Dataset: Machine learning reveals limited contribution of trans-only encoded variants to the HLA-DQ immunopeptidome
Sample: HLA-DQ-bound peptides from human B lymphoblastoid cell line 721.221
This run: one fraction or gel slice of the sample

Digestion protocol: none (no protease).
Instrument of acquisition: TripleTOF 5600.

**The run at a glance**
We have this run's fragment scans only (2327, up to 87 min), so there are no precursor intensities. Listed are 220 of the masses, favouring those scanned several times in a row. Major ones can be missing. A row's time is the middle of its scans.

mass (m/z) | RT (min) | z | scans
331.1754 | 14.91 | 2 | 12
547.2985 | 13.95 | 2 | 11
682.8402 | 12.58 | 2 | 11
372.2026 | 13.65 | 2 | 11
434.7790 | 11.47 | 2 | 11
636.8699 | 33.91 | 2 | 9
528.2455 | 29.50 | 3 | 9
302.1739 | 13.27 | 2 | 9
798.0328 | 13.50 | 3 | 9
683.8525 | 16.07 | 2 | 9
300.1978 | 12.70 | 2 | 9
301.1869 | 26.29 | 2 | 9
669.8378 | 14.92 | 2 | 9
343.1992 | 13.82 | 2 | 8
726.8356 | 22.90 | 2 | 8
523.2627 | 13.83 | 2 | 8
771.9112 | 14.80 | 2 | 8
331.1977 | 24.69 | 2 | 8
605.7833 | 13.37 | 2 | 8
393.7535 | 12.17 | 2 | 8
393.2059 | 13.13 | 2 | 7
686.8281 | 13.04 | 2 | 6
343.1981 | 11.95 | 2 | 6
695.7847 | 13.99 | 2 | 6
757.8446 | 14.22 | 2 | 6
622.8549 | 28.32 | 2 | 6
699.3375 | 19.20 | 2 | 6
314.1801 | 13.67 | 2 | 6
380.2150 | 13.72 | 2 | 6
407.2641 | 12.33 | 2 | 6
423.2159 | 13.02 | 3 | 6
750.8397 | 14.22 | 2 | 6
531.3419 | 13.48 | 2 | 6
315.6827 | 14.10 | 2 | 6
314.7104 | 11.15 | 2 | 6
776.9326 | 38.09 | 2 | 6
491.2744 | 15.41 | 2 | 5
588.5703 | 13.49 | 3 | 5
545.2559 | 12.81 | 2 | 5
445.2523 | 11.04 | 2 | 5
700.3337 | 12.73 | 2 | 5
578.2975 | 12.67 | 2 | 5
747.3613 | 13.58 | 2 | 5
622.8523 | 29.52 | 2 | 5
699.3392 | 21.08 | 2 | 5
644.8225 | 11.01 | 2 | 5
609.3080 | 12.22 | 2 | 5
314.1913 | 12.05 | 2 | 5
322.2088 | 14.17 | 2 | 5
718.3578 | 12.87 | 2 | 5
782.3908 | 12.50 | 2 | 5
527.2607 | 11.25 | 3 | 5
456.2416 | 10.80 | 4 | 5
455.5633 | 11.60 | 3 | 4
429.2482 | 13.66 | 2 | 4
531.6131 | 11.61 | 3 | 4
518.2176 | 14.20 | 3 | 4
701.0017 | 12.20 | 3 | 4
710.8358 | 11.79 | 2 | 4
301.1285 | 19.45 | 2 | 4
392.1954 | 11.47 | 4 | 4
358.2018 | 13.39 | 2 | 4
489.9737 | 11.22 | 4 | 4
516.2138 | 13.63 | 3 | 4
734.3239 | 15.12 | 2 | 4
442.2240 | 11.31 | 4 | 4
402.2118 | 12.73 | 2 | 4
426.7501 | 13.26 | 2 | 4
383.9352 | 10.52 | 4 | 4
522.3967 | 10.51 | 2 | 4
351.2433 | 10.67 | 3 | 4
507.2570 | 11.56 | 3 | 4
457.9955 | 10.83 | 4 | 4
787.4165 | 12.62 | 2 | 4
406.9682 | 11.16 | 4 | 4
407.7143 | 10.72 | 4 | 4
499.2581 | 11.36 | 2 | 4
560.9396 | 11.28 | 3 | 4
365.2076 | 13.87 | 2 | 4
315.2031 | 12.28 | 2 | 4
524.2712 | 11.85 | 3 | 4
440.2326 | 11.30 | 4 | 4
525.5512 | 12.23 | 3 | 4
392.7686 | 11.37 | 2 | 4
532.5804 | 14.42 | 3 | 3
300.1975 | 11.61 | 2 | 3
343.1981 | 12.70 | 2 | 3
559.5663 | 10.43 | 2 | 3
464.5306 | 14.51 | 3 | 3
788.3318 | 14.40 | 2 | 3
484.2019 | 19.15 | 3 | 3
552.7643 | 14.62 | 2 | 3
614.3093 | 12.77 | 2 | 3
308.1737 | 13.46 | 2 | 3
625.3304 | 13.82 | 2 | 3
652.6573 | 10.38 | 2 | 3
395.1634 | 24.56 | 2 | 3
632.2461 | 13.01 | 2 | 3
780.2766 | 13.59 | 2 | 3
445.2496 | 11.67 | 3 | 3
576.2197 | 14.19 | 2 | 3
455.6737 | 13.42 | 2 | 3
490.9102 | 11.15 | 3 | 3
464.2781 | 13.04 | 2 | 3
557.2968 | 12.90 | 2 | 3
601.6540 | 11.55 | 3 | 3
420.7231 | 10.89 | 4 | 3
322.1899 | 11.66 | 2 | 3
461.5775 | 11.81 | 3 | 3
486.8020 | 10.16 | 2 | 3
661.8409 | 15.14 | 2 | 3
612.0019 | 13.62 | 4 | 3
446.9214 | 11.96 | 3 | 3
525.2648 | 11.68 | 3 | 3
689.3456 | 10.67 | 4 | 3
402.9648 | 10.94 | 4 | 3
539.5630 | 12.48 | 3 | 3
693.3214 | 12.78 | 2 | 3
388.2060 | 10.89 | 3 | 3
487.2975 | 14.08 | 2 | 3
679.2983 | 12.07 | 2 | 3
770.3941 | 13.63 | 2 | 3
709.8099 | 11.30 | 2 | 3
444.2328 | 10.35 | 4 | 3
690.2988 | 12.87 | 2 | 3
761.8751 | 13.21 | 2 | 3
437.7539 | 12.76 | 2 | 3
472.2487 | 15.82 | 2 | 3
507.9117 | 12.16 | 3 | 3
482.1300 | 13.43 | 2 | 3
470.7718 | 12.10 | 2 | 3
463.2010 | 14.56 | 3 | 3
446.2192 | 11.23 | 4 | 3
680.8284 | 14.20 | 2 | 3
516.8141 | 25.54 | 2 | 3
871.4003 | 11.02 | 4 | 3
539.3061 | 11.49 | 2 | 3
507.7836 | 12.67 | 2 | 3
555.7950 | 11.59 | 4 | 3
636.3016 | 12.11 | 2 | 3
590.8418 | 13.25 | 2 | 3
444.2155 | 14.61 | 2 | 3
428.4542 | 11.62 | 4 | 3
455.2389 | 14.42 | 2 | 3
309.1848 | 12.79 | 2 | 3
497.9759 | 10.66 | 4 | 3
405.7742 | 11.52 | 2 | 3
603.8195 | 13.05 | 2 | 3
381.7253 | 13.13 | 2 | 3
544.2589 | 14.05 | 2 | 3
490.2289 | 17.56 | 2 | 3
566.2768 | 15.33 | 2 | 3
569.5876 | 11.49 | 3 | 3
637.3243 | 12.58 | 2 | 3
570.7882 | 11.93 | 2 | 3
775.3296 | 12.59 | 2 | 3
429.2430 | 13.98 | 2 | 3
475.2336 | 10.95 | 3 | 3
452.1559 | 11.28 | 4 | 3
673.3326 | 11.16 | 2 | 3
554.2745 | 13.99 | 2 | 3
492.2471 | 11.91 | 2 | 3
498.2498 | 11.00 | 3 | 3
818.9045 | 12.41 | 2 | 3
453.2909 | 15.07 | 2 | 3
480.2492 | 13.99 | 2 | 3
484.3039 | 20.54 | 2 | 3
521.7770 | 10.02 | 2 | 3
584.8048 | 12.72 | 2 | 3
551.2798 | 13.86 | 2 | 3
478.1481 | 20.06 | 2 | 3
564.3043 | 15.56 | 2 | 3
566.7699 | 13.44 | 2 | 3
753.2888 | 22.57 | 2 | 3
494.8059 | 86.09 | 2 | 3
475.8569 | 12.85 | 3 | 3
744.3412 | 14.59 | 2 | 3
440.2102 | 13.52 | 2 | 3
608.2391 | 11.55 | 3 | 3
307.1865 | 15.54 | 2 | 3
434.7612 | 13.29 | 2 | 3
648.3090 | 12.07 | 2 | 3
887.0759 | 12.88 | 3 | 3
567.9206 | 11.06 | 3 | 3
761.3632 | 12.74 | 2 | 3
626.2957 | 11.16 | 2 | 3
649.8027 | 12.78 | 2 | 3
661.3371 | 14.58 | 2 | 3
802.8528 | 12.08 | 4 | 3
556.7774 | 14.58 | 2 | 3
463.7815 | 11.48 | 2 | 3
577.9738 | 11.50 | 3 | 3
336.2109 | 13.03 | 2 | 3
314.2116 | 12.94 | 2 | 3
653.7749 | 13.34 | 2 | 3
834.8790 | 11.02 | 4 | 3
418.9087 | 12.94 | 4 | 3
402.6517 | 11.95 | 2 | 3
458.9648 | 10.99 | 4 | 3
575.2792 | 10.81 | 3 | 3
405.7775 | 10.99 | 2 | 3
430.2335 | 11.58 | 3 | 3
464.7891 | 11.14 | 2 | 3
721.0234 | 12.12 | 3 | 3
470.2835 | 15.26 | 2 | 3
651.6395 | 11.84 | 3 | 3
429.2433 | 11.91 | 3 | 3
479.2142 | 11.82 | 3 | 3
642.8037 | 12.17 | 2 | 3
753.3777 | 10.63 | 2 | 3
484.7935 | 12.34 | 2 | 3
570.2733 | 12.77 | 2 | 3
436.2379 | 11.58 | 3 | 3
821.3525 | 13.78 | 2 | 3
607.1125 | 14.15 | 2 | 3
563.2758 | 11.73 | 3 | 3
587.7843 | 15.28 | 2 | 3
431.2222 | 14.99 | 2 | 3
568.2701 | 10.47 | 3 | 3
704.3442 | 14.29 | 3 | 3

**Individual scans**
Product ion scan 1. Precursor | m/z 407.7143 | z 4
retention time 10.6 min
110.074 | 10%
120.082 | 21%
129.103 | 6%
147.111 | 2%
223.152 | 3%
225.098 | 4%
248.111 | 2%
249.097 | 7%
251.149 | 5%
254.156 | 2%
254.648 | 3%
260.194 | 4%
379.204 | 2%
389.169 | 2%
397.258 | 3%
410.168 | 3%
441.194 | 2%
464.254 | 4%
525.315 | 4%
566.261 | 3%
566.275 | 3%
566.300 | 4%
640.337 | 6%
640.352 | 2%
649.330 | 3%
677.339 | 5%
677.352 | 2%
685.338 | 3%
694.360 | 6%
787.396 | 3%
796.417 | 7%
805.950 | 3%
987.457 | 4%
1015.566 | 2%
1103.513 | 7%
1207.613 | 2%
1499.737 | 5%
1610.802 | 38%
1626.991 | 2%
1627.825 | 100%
Match: KGVSHGQFFDQHLK
Estimated confidence: 0.99
Marked peaks: 110.074 is immonium H | 120.082 is immonium F | 129.103 is y1-H2O | 147.111 is y1 | 254.648 is y4-NH3^2 | 260.194 is y2 | 379.204 is int. QHL | 397.258 is y3 | 410.168 is int. FFD | 525.315 is y4 | 566.300 is b6 | 640.337 is y5 | 677.339 is b7-NH3 | 694.360 is b7 | 787.396 is y6 | 1103.513 is b10 | 1499.737 is y13 | 1627.825 is precursor

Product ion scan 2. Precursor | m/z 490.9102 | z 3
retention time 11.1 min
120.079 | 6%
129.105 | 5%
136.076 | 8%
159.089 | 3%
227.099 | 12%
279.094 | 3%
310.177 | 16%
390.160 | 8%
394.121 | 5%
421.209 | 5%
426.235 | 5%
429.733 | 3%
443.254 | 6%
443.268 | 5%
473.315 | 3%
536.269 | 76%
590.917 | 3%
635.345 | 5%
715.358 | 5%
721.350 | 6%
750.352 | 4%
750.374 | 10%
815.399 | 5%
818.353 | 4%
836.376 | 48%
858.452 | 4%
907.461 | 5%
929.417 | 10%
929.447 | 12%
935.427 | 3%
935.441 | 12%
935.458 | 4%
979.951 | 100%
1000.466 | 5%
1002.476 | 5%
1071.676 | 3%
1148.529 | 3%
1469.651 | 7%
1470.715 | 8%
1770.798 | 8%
Match: KSVQYDDVPEYK
Estimated confidence: 0.90
Marked peaks: 136.076 is immonium Y | 310.177 is y2 | 421.209 is y3-H2O | 426.235 is b4-NH3 | 443.268 is b4 | 536.269 is y4 | 635.345 is y5 | 721.350 is b6 | 750.374 is y6 | 818.353 is b7-H2O | 836.376 is b7 | 935.441 is b8 | 1470.715 is precursor

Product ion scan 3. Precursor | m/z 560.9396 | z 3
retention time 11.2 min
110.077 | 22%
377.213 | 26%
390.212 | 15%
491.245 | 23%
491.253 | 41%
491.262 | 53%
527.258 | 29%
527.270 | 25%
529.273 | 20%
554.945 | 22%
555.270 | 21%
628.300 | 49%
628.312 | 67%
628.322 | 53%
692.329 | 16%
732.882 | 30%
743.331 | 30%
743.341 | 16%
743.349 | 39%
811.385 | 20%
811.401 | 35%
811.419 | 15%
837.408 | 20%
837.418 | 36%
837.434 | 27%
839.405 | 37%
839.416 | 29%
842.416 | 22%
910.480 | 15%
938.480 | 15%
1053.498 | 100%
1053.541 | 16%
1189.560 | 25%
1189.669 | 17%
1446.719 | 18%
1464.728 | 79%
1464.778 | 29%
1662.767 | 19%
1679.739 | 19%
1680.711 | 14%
Match: SEGVRYFVDHNTRT
Estimated confidence: 0.99
Marked peaks: 377.213 is y3 | 491.253 is y4 | 527.258 is b9^2 | 529.273 is b5 | 554.945 is precursor-H2O^3 | 555.270 is precursor-NH3^3 | 628.312 is y5 | 692.329 is b6 | 732.882 is y12^2 | 743.341 is y6 | 839.405 is b7 | 842.416 is y7 | 910.480 is a8 | 938.480 is b8 | 1053.498 is b9 | 1446.719 is y12-H2O | 1464.728 is y12

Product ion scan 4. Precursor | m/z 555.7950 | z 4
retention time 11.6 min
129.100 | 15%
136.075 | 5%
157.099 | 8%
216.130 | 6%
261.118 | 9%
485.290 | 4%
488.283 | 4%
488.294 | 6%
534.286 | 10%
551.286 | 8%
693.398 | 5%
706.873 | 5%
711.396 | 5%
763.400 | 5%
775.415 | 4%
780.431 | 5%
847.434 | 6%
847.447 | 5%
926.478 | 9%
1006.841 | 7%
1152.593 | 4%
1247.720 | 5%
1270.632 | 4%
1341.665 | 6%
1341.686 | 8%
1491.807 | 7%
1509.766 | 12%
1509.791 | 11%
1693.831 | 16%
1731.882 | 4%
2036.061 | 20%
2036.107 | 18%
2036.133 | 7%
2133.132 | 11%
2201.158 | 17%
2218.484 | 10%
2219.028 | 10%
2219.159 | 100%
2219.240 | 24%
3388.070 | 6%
Match: SPTIKPSPAASKEYFQKVNQ
Estimated confidence: 0.99
Marked peaks: 136.075 is immonium Y | 157.099 is a2 | 261.118 is y2 | 488.283 is y4 | 551.286 is precursor-H2O^4 | 693.398 is b7-H2O | 706.873 is y12^2 | 711.396 is b7 | 763.400 is y6 | 847.434 is y15^2 | 926.478 is y7 | 1270.632 is y10 | 1341.686 is y11 | 1509.766 is y13 | 1693.831 is y15 | 2036.061 is y18 | 2133.132 is y19

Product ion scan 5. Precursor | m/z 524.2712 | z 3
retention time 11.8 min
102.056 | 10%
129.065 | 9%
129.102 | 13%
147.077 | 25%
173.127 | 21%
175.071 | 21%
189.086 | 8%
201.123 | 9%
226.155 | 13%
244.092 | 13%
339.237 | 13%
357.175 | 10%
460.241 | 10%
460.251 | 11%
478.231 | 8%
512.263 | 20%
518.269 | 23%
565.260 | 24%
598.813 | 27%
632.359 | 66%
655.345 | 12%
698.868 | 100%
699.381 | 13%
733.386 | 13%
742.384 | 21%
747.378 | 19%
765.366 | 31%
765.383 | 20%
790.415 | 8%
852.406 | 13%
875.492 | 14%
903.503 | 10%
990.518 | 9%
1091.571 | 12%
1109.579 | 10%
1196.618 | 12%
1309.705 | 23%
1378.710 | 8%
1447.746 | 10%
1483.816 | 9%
Match: SSSISSFKDPKISTS
Estimated confidence: 0.99
Marked peaks: 147.077 is a2 | 173.127 is int. SI-CO | 175.071 is b2 | 189.086 is y2-H2O | 201.123 is int. SI | 226.155 is int. PK | 244.092 is b3-H2O | 339.237 is int. PKI | 357.175 is b4-H2O | 478.231 is int. SFKD | 518.269 is precursor-H2O^3 | 598.813 is y11^2 | 632.359 is y6 | 655.345 is y12^2 | 698.868 is y13^2 | 733.386 is b14^2 | 742.384 is y14^2 | 747.378 is y7 | 875.492 is y8 | 1091.571 is y10-H2O | 1109.579 is y10 | 1196.618 is y11 | 1309.705 is y12 | 1378.710 is y13-H2O | 1447.746 is b14-H2O

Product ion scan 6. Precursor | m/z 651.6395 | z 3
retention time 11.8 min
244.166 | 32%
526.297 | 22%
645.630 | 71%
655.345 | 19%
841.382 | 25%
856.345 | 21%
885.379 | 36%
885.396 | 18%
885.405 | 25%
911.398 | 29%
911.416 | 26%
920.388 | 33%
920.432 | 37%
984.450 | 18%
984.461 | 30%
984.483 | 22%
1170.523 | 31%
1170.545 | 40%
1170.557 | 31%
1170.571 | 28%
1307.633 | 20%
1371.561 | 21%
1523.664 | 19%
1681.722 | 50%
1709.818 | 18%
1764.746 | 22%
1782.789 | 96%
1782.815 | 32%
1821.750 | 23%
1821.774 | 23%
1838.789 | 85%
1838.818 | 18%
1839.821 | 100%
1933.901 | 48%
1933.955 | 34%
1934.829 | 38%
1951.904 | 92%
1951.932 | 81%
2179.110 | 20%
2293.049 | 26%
Match: IGTGTSEHWVDDEGPQPK
Estimated confidence: 0.99
Marked peaks: 244.166 is y2 | 526.297 is y5 | 645.630 is precursor-H2O^3 | 655.345 is y6 | 841.382 is y15^2 | 885.396 is y8 | 911.398 is y17-H2O^2 | 984.461 is y9 | 1170.545 is y10 | 1523.664 is y13 | 1681.722 is y15 | 1782.789 is y16 | 1821.774 is y17-H2O | 1839.821 is y17

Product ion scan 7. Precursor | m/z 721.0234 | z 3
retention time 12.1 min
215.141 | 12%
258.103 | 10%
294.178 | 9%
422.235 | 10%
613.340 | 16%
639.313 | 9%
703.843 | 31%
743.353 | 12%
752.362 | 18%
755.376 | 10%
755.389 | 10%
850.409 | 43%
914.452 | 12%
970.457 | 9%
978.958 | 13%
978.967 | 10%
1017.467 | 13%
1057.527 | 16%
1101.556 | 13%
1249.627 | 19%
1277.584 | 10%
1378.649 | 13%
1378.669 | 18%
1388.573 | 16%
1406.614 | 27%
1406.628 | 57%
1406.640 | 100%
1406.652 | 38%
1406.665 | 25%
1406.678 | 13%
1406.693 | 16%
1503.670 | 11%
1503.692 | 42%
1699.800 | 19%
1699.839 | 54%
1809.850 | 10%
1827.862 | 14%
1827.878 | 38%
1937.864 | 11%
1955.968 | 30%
Match: ETGAKVERADGYEPPVQESV
Estimated confidence: 0.90
Marked peaks: 639.313 is b12^2 | 703.843 is b13^2 | 743.353 is b14-H2O^2 | 752.362 is b14^2 | 755.389 is y7 | 850.409 is b16^2 | 914.452 is b17^2 | 970.457 is b18-NH3^2 | 978.967 is b18^2 | 1057.527 is b10 | 1406.652 is b13 | 1503.692 is b14 | 1699.839 is b16 | 1809.850 is b17-H2O | 1827.878 is b17

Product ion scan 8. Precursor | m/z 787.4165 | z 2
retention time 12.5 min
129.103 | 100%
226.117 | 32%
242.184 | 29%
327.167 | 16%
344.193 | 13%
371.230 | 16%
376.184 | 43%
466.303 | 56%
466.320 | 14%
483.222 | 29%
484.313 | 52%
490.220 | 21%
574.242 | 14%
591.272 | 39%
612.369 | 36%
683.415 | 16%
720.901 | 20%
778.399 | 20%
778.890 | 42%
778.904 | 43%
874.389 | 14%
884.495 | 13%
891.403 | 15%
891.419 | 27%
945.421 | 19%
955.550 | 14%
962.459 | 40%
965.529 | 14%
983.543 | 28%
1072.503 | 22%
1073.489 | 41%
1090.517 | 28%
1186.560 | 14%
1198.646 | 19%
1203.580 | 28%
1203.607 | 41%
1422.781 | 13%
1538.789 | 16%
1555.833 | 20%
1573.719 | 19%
Match: [Acetyl]-SLKLQASNVTNKND
Estimated confidence: 0.99
Marked peaks: 344.193 is int. TNK | 371.230 is b3 | 376.184 is y3 | 466.303 is b4-H2O | 484.313 is b4 | 490.220 is y4 | 574.242 is y5-NH3 | 591.272 is y5 | 612.369 is b5 | 683.415 is b6 | 720.901 is b13^2 | 778.399 is precursor-H2O^2 | 778.904 is precursor-NH3^2 | 874.389 is y8-NH3 | 884.495 is b8 | 891.419 is y8 | 945.421 is y9-NH3 | 962.459 is y9 | 965.529 is b9-H2O | 983.543 is b9 | 1072.503 is y10-H2O | 1073.489 is y10-NH3 | 1090.517 is y10 | 1186.560 is y11-NH3 | 1198.646 is b11 | 1203.607 is y11 | 1422.781 is b13-H2O

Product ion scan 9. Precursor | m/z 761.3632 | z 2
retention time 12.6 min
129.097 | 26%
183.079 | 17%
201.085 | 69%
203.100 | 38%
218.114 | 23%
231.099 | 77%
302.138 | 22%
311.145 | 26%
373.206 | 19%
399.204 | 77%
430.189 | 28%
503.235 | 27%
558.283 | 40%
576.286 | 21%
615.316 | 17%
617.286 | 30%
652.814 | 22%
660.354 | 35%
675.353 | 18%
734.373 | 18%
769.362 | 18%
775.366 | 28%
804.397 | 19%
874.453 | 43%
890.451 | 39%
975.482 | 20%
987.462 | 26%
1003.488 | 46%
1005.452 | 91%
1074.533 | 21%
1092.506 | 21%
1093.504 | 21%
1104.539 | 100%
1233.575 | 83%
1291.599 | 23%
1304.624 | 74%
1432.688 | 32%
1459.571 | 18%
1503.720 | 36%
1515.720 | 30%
Match: TEAQKGFQDVEAQA
Estimated confidence: 0.99
Marked peaks: 201.085 is y2-NH3 | 203.100 is a2 | 218.114 is y2 | 231.099 is b2 | 302.138 is b3 | 430.189 is b4 | 503.235 is b9^2 | 558.283 is b5 | 615.316 is b6 | 617.286 is b11^2 | 652.814 is b12^2 | 890.451 is b8 | 987.462 is b9-H2O | 1005.452 is b9 | 1074.533 is y10-H2O | 1104.539 is b10 | 1233.575 is b11 | 1304.624 is b12 | 1432.688 is b13

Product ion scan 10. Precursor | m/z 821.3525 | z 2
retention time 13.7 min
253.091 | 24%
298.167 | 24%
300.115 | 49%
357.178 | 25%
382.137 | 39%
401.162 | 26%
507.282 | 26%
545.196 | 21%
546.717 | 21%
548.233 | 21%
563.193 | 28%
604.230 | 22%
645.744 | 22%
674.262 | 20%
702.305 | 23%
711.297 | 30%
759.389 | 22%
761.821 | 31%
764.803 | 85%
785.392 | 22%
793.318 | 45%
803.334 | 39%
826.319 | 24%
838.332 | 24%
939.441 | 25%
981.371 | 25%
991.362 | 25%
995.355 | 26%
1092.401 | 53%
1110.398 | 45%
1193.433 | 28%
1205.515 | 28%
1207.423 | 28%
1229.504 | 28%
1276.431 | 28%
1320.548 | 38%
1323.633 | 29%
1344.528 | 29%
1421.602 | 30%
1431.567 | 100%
Match: IPSDTFYDHEDTTT
Estimated confidence: 0.99
Marked peaks: 382.137 is int. DHE | 548.233 is int. PSDTF | 702.305 is b12-H2O^2 | 711.297 is b12^2 | 761.821 is b13^2 | 764.803 is y13^2 | 981.371 is y8 | 1205.515 is b10 | 1229.504 is y10 | 1320.548 is b11 | 1344.528 is y11 | 1421.602 is b12 | 1431.567 is y12

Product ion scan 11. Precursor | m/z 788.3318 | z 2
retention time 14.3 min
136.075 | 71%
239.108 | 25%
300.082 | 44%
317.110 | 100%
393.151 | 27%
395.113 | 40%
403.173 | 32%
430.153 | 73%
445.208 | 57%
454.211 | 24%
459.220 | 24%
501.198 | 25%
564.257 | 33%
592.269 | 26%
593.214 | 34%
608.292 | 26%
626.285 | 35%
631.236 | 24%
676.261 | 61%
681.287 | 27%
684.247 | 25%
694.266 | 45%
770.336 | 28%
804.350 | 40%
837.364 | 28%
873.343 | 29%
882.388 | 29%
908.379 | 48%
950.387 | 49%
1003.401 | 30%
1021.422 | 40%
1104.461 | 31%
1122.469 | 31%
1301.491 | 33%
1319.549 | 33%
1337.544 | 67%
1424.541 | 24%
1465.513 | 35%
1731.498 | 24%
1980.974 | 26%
Match: [Acetyl]-ASNDYTQQATQSYG
Estimated confidence: 0.99
Marked peaks: 136.075 is immonium Y | 317.110 is int. SND | 430.153 is b4 | 593.214 is b5 | 626.285 is y6 | 676.261 is b6-H2O | 694.266 is b6 | 882.388 is y8 | 950.387 is b8 | 1003.401 is b9-H2O | 1021.422 is b9 | 1104.461 is b10-H2O | 1122.469 is b10 | 1319.549 is b12-H2O | 1337.544 is b12

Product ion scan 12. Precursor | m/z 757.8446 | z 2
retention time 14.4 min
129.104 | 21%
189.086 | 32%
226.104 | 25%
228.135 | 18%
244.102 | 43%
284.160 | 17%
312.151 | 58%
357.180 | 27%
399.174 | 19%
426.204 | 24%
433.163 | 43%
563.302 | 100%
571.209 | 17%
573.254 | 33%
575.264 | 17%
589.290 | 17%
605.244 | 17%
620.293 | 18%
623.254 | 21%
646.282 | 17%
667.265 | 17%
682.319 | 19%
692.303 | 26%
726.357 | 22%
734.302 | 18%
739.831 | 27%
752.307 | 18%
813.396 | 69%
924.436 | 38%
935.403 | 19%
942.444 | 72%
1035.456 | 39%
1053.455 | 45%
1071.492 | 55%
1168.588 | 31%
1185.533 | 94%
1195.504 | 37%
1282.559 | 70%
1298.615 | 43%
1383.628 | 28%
Match: DTLNEESYKDSTL
Estimated confidence: 0.99
Marked peaks: 189.086 is a2 | 228.135 is int. LN | 312.151 is b3-H2O | 357.180 is int. LNE | 426.204 is b4-H2O | 563.302 is y5 | 573.254 is b5 | 692.303 is b12^2 | 726.357 is y6 | 813.396 is y7 | 924.436 is y8-H2O | 942.444 is y8 | 1053.455 is y9-H2O | 1071.492 is y9 | 1185.533 is y10 | 1195.504 is b10 | 1282.559 is b11 | 1298.615 is y11

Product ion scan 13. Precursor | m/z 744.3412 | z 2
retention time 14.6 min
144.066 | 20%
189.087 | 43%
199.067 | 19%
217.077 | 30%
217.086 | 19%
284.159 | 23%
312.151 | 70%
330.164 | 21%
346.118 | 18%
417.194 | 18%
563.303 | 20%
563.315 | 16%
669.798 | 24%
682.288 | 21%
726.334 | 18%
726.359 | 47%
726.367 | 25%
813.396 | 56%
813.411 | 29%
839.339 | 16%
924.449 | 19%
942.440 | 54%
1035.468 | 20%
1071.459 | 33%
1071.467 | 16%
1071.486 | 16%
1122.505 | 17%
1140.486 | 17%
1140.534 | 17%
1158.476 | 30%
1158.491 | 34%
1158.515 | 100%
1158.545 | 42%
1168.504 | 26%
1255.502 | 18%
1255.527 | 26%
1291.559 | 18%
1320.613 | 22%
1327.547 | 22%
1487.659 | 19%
Match: DTLSEESYKDSTL
Estimated confidence: 0.99
Marked peaks: 189.087 is a2 | 217.086 is b2 | 312.151 is b3-H2O | 330.164 is b3 | 417.194 is b4 | 563.303 is y5 | 669.798 is b12-H2O^2 | 726.367 is y6 | 813.396 is y7 | 942.440 is y8 | 1035.468 is b9-H2O | 1071.486 is y9 | 1140.486 is y10-H2O | 1158.515 is y10 | 1168.504 is b10 | 1255.527 is b11

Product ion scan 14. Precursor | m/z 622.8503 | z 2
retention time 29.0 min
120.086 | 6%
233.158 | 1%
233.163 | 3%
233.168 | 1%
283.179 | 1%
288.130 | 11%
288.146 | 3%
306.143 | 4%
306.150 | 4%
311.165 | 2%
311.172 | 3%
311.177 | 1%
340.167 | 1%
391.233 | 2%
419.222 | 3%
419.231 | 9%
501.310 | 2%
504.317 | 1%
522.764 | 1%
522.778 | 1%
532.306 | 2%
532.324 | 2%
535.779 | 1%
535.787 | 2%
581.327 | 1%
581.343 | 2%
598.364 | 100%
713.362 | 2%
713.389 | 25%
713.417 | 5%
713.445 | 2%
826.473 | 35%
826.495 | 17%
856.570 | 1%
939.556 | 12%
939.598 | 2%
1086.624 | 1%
Match: VQLAVSDLLCAL
Estimated confidence: 0.90
Marked peaks: 306.150 is y3 | 419.231 is y4 | 532.324 is y5 | 581.327 is b6-NH3 | 598.364 is b6 | 713.389 is b7 | 826.473 is b8 | 939.556 is b9

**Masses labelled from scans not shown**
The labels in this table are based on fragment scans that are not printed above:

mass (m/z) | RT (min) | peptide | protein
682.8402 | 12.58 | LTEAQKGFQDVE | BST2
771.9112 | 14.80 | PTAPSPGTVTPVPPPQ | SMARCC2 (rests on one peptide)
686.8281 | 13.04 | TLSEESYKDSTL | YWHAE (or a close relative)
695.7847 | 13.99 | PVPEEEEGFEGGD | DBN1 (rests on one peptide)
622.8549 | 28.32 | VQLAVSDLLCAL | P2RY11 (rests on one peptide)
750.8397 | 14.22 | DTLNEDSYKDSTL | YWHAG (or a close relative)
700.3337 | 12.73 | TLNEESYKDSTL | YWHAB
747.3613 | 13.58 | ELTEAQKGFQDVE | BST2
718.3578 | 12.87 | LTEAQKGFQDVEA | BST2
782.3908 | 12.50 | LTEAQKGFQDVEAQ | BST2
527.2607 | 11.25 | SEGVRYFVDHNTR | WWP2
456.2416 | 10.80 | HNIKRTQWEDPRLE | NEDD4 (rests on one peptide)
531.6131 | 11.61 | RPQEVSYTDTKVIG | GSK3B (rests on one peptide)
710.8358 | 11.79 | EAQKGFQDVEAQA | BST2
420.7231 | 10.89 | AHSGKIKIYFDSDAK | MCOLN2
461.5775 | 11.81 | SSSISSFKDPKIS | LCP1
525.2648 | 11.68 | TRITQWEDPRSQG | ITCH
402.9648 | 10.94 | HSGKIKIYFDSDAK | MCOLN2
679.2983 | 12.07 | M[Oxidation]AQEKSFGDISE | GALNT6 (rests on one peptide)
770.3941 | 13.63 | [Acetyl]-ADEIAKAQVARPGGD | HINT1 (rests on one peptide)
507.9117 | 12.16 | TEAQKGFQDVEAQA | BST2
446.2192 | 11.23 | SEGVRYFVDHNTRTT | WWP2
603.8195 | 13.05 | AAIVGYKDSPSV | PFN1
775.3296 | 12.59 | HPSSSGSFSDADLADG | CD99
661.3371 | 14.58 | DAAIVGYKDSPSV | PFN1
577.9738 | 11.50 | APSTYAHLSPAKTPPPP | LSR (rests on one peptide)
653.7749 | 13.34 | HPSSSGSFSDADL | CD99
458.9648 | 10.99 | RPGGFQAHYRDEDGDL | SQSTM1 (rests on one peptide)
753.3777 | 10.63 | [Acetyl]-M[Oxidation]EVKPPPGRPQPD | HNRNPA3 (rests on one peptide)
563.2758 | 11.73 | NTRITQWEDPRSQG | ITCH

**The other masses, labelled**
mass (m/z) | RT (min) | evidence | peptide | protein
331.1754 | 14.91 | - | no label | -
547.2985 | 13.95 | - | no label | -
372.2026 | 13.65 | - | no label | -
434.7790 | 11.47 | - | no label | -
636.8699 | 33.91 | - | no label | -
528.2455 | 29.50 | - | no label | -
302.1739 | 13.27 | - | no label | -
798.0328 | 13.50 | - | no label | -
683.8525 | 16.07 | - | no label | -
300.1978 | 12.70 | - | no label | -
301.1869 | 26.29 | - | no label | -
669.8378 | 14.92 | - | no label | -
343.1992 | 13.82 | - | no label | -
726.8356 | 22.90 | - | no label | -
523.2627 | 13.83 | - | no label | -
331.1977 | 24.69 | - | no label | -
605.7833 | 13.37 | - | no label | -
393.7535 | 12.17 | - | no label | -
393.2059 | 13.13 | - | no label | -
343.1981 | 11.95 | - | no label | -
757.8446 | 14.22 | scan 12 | DTLNEESYKDSTL | YWHAB
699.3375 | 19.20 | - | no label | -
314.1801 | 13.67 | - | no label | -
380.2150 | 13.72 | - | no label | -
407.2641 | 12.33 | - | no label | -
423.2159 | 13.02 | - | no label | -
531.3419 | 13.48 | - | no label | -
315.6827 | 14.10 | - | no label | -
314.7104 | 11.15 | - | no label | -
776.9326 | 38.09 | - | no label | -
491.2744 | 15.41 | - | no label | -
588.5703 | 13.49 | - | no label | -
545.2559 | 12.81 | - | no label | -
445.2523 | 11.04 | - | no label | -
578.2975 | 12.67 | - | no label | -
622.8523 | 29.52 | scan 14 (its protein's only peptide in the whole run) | VQLAVSDLLCAL | P2RY11 (rests on one peptide)
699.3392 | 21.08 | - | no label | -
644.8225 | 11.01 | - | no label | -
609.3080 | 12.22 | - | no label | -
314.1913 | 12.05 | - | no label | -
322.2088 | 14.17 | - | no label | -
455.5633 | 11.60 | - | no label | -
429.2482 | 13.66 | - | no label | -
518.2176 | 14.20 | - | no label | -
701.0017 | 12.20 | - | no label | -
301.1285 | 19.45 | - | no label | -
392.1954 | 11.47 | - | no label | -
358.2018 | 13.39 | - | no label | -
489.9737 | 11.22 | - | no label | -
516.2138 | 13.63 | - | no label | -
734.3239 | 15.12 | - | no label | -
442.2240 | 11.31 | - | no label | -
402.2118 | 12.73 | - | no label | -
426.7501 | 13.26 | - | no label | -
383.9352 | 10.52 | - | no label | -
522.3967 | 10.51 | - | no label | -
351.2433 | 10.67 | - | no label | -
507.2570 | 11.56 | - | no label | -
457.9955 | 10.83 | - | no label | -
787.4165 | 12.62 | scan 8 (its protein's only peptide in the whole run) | [Acetyl]-SLKLQASNVTNKND | RALY (rests on one peptide)
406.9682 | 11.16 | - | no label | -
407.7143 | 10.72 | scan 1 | KGVSHGQFFDQHLK | MGAT1
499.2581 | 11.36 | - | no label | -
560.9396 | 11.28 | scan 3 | SEGVRYFVDHNTRT | WWP2
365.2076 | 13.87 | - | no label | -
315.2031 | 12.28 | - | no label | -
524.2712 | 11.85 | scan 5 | SSSISSFKDPKISTS | LCP1
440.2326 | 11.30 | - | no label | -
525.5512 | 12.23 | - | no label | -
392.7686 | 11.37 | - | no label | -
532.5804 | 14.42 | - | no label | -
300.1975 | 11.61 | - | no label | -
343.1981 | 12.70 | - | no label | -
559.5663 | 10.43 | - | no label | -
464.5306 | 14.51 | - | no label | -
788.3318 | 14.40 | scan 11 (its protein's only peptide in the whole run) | [Acetyl]-ASNDYTQQATQSYG | FUS (rests on one peptide)
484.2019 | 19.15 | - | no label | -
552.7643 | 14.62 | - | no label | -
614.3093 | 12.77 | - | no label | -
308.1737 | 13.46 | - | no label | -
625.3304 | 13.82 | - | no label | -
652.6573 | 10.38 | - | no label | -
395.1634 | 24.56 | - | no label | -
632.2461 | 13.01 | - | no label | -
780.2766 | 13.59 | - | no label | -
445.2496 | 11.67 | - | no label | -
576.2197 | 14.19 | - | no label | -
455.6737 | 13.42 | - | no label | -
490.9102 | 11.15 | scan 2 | KSVQYDDVPEYK | ALCAM
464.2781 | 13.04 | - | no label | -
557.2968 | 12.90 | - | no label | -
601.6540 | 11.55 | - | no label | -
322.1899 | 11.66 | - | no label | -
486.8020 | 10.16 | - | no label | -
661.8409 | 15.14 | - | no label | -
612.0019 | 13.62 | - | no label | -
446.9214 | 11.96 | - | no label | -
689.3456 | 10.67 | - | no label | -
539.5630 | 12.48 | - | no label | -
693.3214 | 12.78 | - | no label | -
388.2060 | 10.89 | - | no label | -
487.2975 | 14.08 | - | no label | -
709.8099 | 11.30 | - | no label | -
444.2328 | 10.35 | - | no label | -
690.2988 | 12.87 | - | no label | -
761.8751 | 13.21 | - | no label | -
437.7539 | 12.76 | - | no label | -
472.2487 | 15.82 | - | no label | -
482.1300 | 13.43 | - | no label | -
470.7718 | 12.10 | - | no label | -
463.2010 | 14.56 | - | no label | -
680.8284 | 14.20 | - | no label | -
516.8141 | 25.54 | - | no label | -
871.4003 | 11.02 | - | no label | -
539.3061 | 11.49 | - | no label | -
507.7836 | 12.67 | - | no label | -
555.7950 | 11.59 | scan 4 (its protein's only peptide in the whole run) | SPTIKPSPAASKEYFQKVNQ | PRDX3 (rests on one peptide)
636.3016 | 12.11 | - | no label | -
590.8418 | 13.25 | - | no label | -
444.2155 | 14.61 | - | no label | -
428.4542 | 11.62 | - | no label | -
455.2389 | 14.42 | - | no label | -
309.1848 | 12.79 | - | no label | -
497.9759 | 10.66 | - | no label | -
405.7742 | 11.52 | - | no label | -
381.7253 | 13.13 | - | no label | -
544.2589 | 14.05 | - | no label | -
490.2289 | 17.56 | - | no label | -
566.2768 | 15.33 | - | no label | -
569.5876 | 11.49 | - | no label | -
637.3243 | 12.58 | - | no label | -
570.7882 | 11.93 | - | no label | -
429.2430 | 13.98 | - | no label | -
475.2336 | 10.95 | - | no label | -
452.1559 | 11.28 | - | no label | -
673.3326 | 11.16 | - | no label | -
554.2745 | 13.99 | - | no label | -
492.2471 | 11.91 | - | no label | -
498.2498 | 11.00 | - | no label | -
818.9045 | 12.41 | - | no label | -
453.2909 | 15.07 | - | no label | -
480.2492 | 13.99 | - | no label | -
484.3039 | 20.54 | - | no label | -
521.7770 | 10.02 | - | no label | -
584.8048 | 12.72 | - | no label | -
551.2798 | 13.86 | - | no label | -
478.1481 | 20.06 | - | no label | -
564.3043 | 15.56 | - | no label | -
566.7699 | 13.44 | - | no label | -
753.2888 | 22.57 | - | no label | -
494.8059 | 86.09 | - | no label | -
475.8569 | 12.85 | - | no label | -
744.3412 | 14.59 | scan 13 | DTLSEESYKDSTL | YWHAE (or a close relative)
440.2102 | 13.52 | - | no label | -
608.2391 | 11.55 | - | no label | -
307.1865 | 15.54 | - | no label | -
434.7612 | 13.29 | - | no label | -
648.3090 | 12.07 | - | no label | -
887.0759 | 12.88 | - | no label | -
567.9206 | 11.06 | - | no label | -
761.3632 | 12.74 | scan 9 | TEAQKGFQDVEAQA | BST2
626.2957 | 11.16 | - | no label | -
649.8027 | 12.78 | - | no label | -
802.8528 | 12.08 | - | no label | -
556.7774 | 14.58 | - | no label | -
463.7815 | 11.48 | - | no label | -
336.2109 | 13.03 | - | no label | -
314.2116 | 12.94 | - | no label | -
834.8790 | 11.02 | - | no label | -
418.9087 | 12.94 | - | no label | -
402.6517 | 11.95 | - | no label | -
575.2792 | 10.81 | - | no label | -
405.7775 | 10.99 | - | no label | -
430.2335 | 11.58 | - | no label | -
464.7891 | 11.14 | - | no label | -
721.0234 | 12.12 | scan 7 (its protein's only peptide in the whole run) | ETGAKVERADGYEPPVQESV | RPS3A (rests on one peptide)
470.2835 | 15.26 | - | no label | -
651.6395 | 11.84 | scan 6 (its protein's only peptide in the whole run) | IGTGTSEHWVDDEGPQPK | NOTCH2 (rests on one peptide)
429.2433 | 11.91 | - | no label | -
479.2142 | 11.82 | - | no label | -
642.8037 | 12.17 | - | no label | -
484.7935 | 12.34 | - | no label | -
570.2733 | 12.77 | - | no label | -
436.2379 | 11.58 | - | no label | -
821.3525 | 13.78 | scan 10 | IPSDTFYDHEDTTT | DAG1
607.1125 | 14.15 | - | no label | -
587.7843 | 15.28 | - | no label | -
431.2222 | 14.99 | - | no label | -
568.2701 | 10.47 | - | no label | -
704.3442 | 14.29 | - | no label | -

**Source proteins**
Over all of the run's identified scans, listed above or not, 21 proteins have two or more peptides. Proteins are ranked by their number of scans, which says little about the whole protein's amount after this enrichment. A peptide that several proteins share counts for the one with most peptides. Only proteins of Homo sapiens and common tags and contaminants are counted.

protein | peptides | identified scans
Bone marrow stromal antigen 2 (BST2, Q10589) | 7 | 28
NEDD4-like E3 ubiquitin-protein ligase WWP2 (WWP2, O00308) | 4 | 9
Alpha-1,3-mannosyl-glycoprotein 2-beta-N-acetylglucosaminyltransferase (MGAT1, P26572) | 3 | 9
14-3-3 protein gamma (YWHAG, P61981) (or a close relative) | 2 | 9
Serotransferrin (TF, Q29443, Bos taurus), a common contaminant | 5 | 8
Mucolipin-2 (MCOLN2, Q8IZK6) | 3 | 8
14-3-3 protein beta/alpha (YWHAB, P31946) | 2 | 8
14-3-3 protein epsilon (YWHAE, P62258) (or a close relative) | 2 | 8
Plastin-2 (LCP1, P13796) | 3 | 7
Keratin, type I cytoskeletal 10 (KRT10, P13645), a common contaminant | 3 | 7
CD99 antigen (CD99, P14209) | 3 | 6
Sodium/potassium-transporting ATPase subunit alpha-1 (ATP1A1, P05023) | 3 | 6
CD166 antigen (ALCAM, Q13740) | 4 | 5
Dystroglycan 1 (DAG1, Q14118) | 3 | 5
E3 ubiquitin-protein ligase Itchy homolog (ITCH, Q96J02) | 3 | 5
Keratin, type I cytoskeletal 9 (KRT9, P35527), a common contaminant | 3 | 4
Profilin-1 (PFN1, P07737) | 2 | 4
B-lymphocyte antigen CD20 (MS4A1, P11836) | 2 | 4
Amyloid-beta precursor protein (APP, P05067) | 2 | 4
Neurogenic locus notch homolog protein 1 (NOTCH1, P46531) | 2 | 4
Integral membrane protein 2C (ITM2C, Q9NQX7) | 2 | 2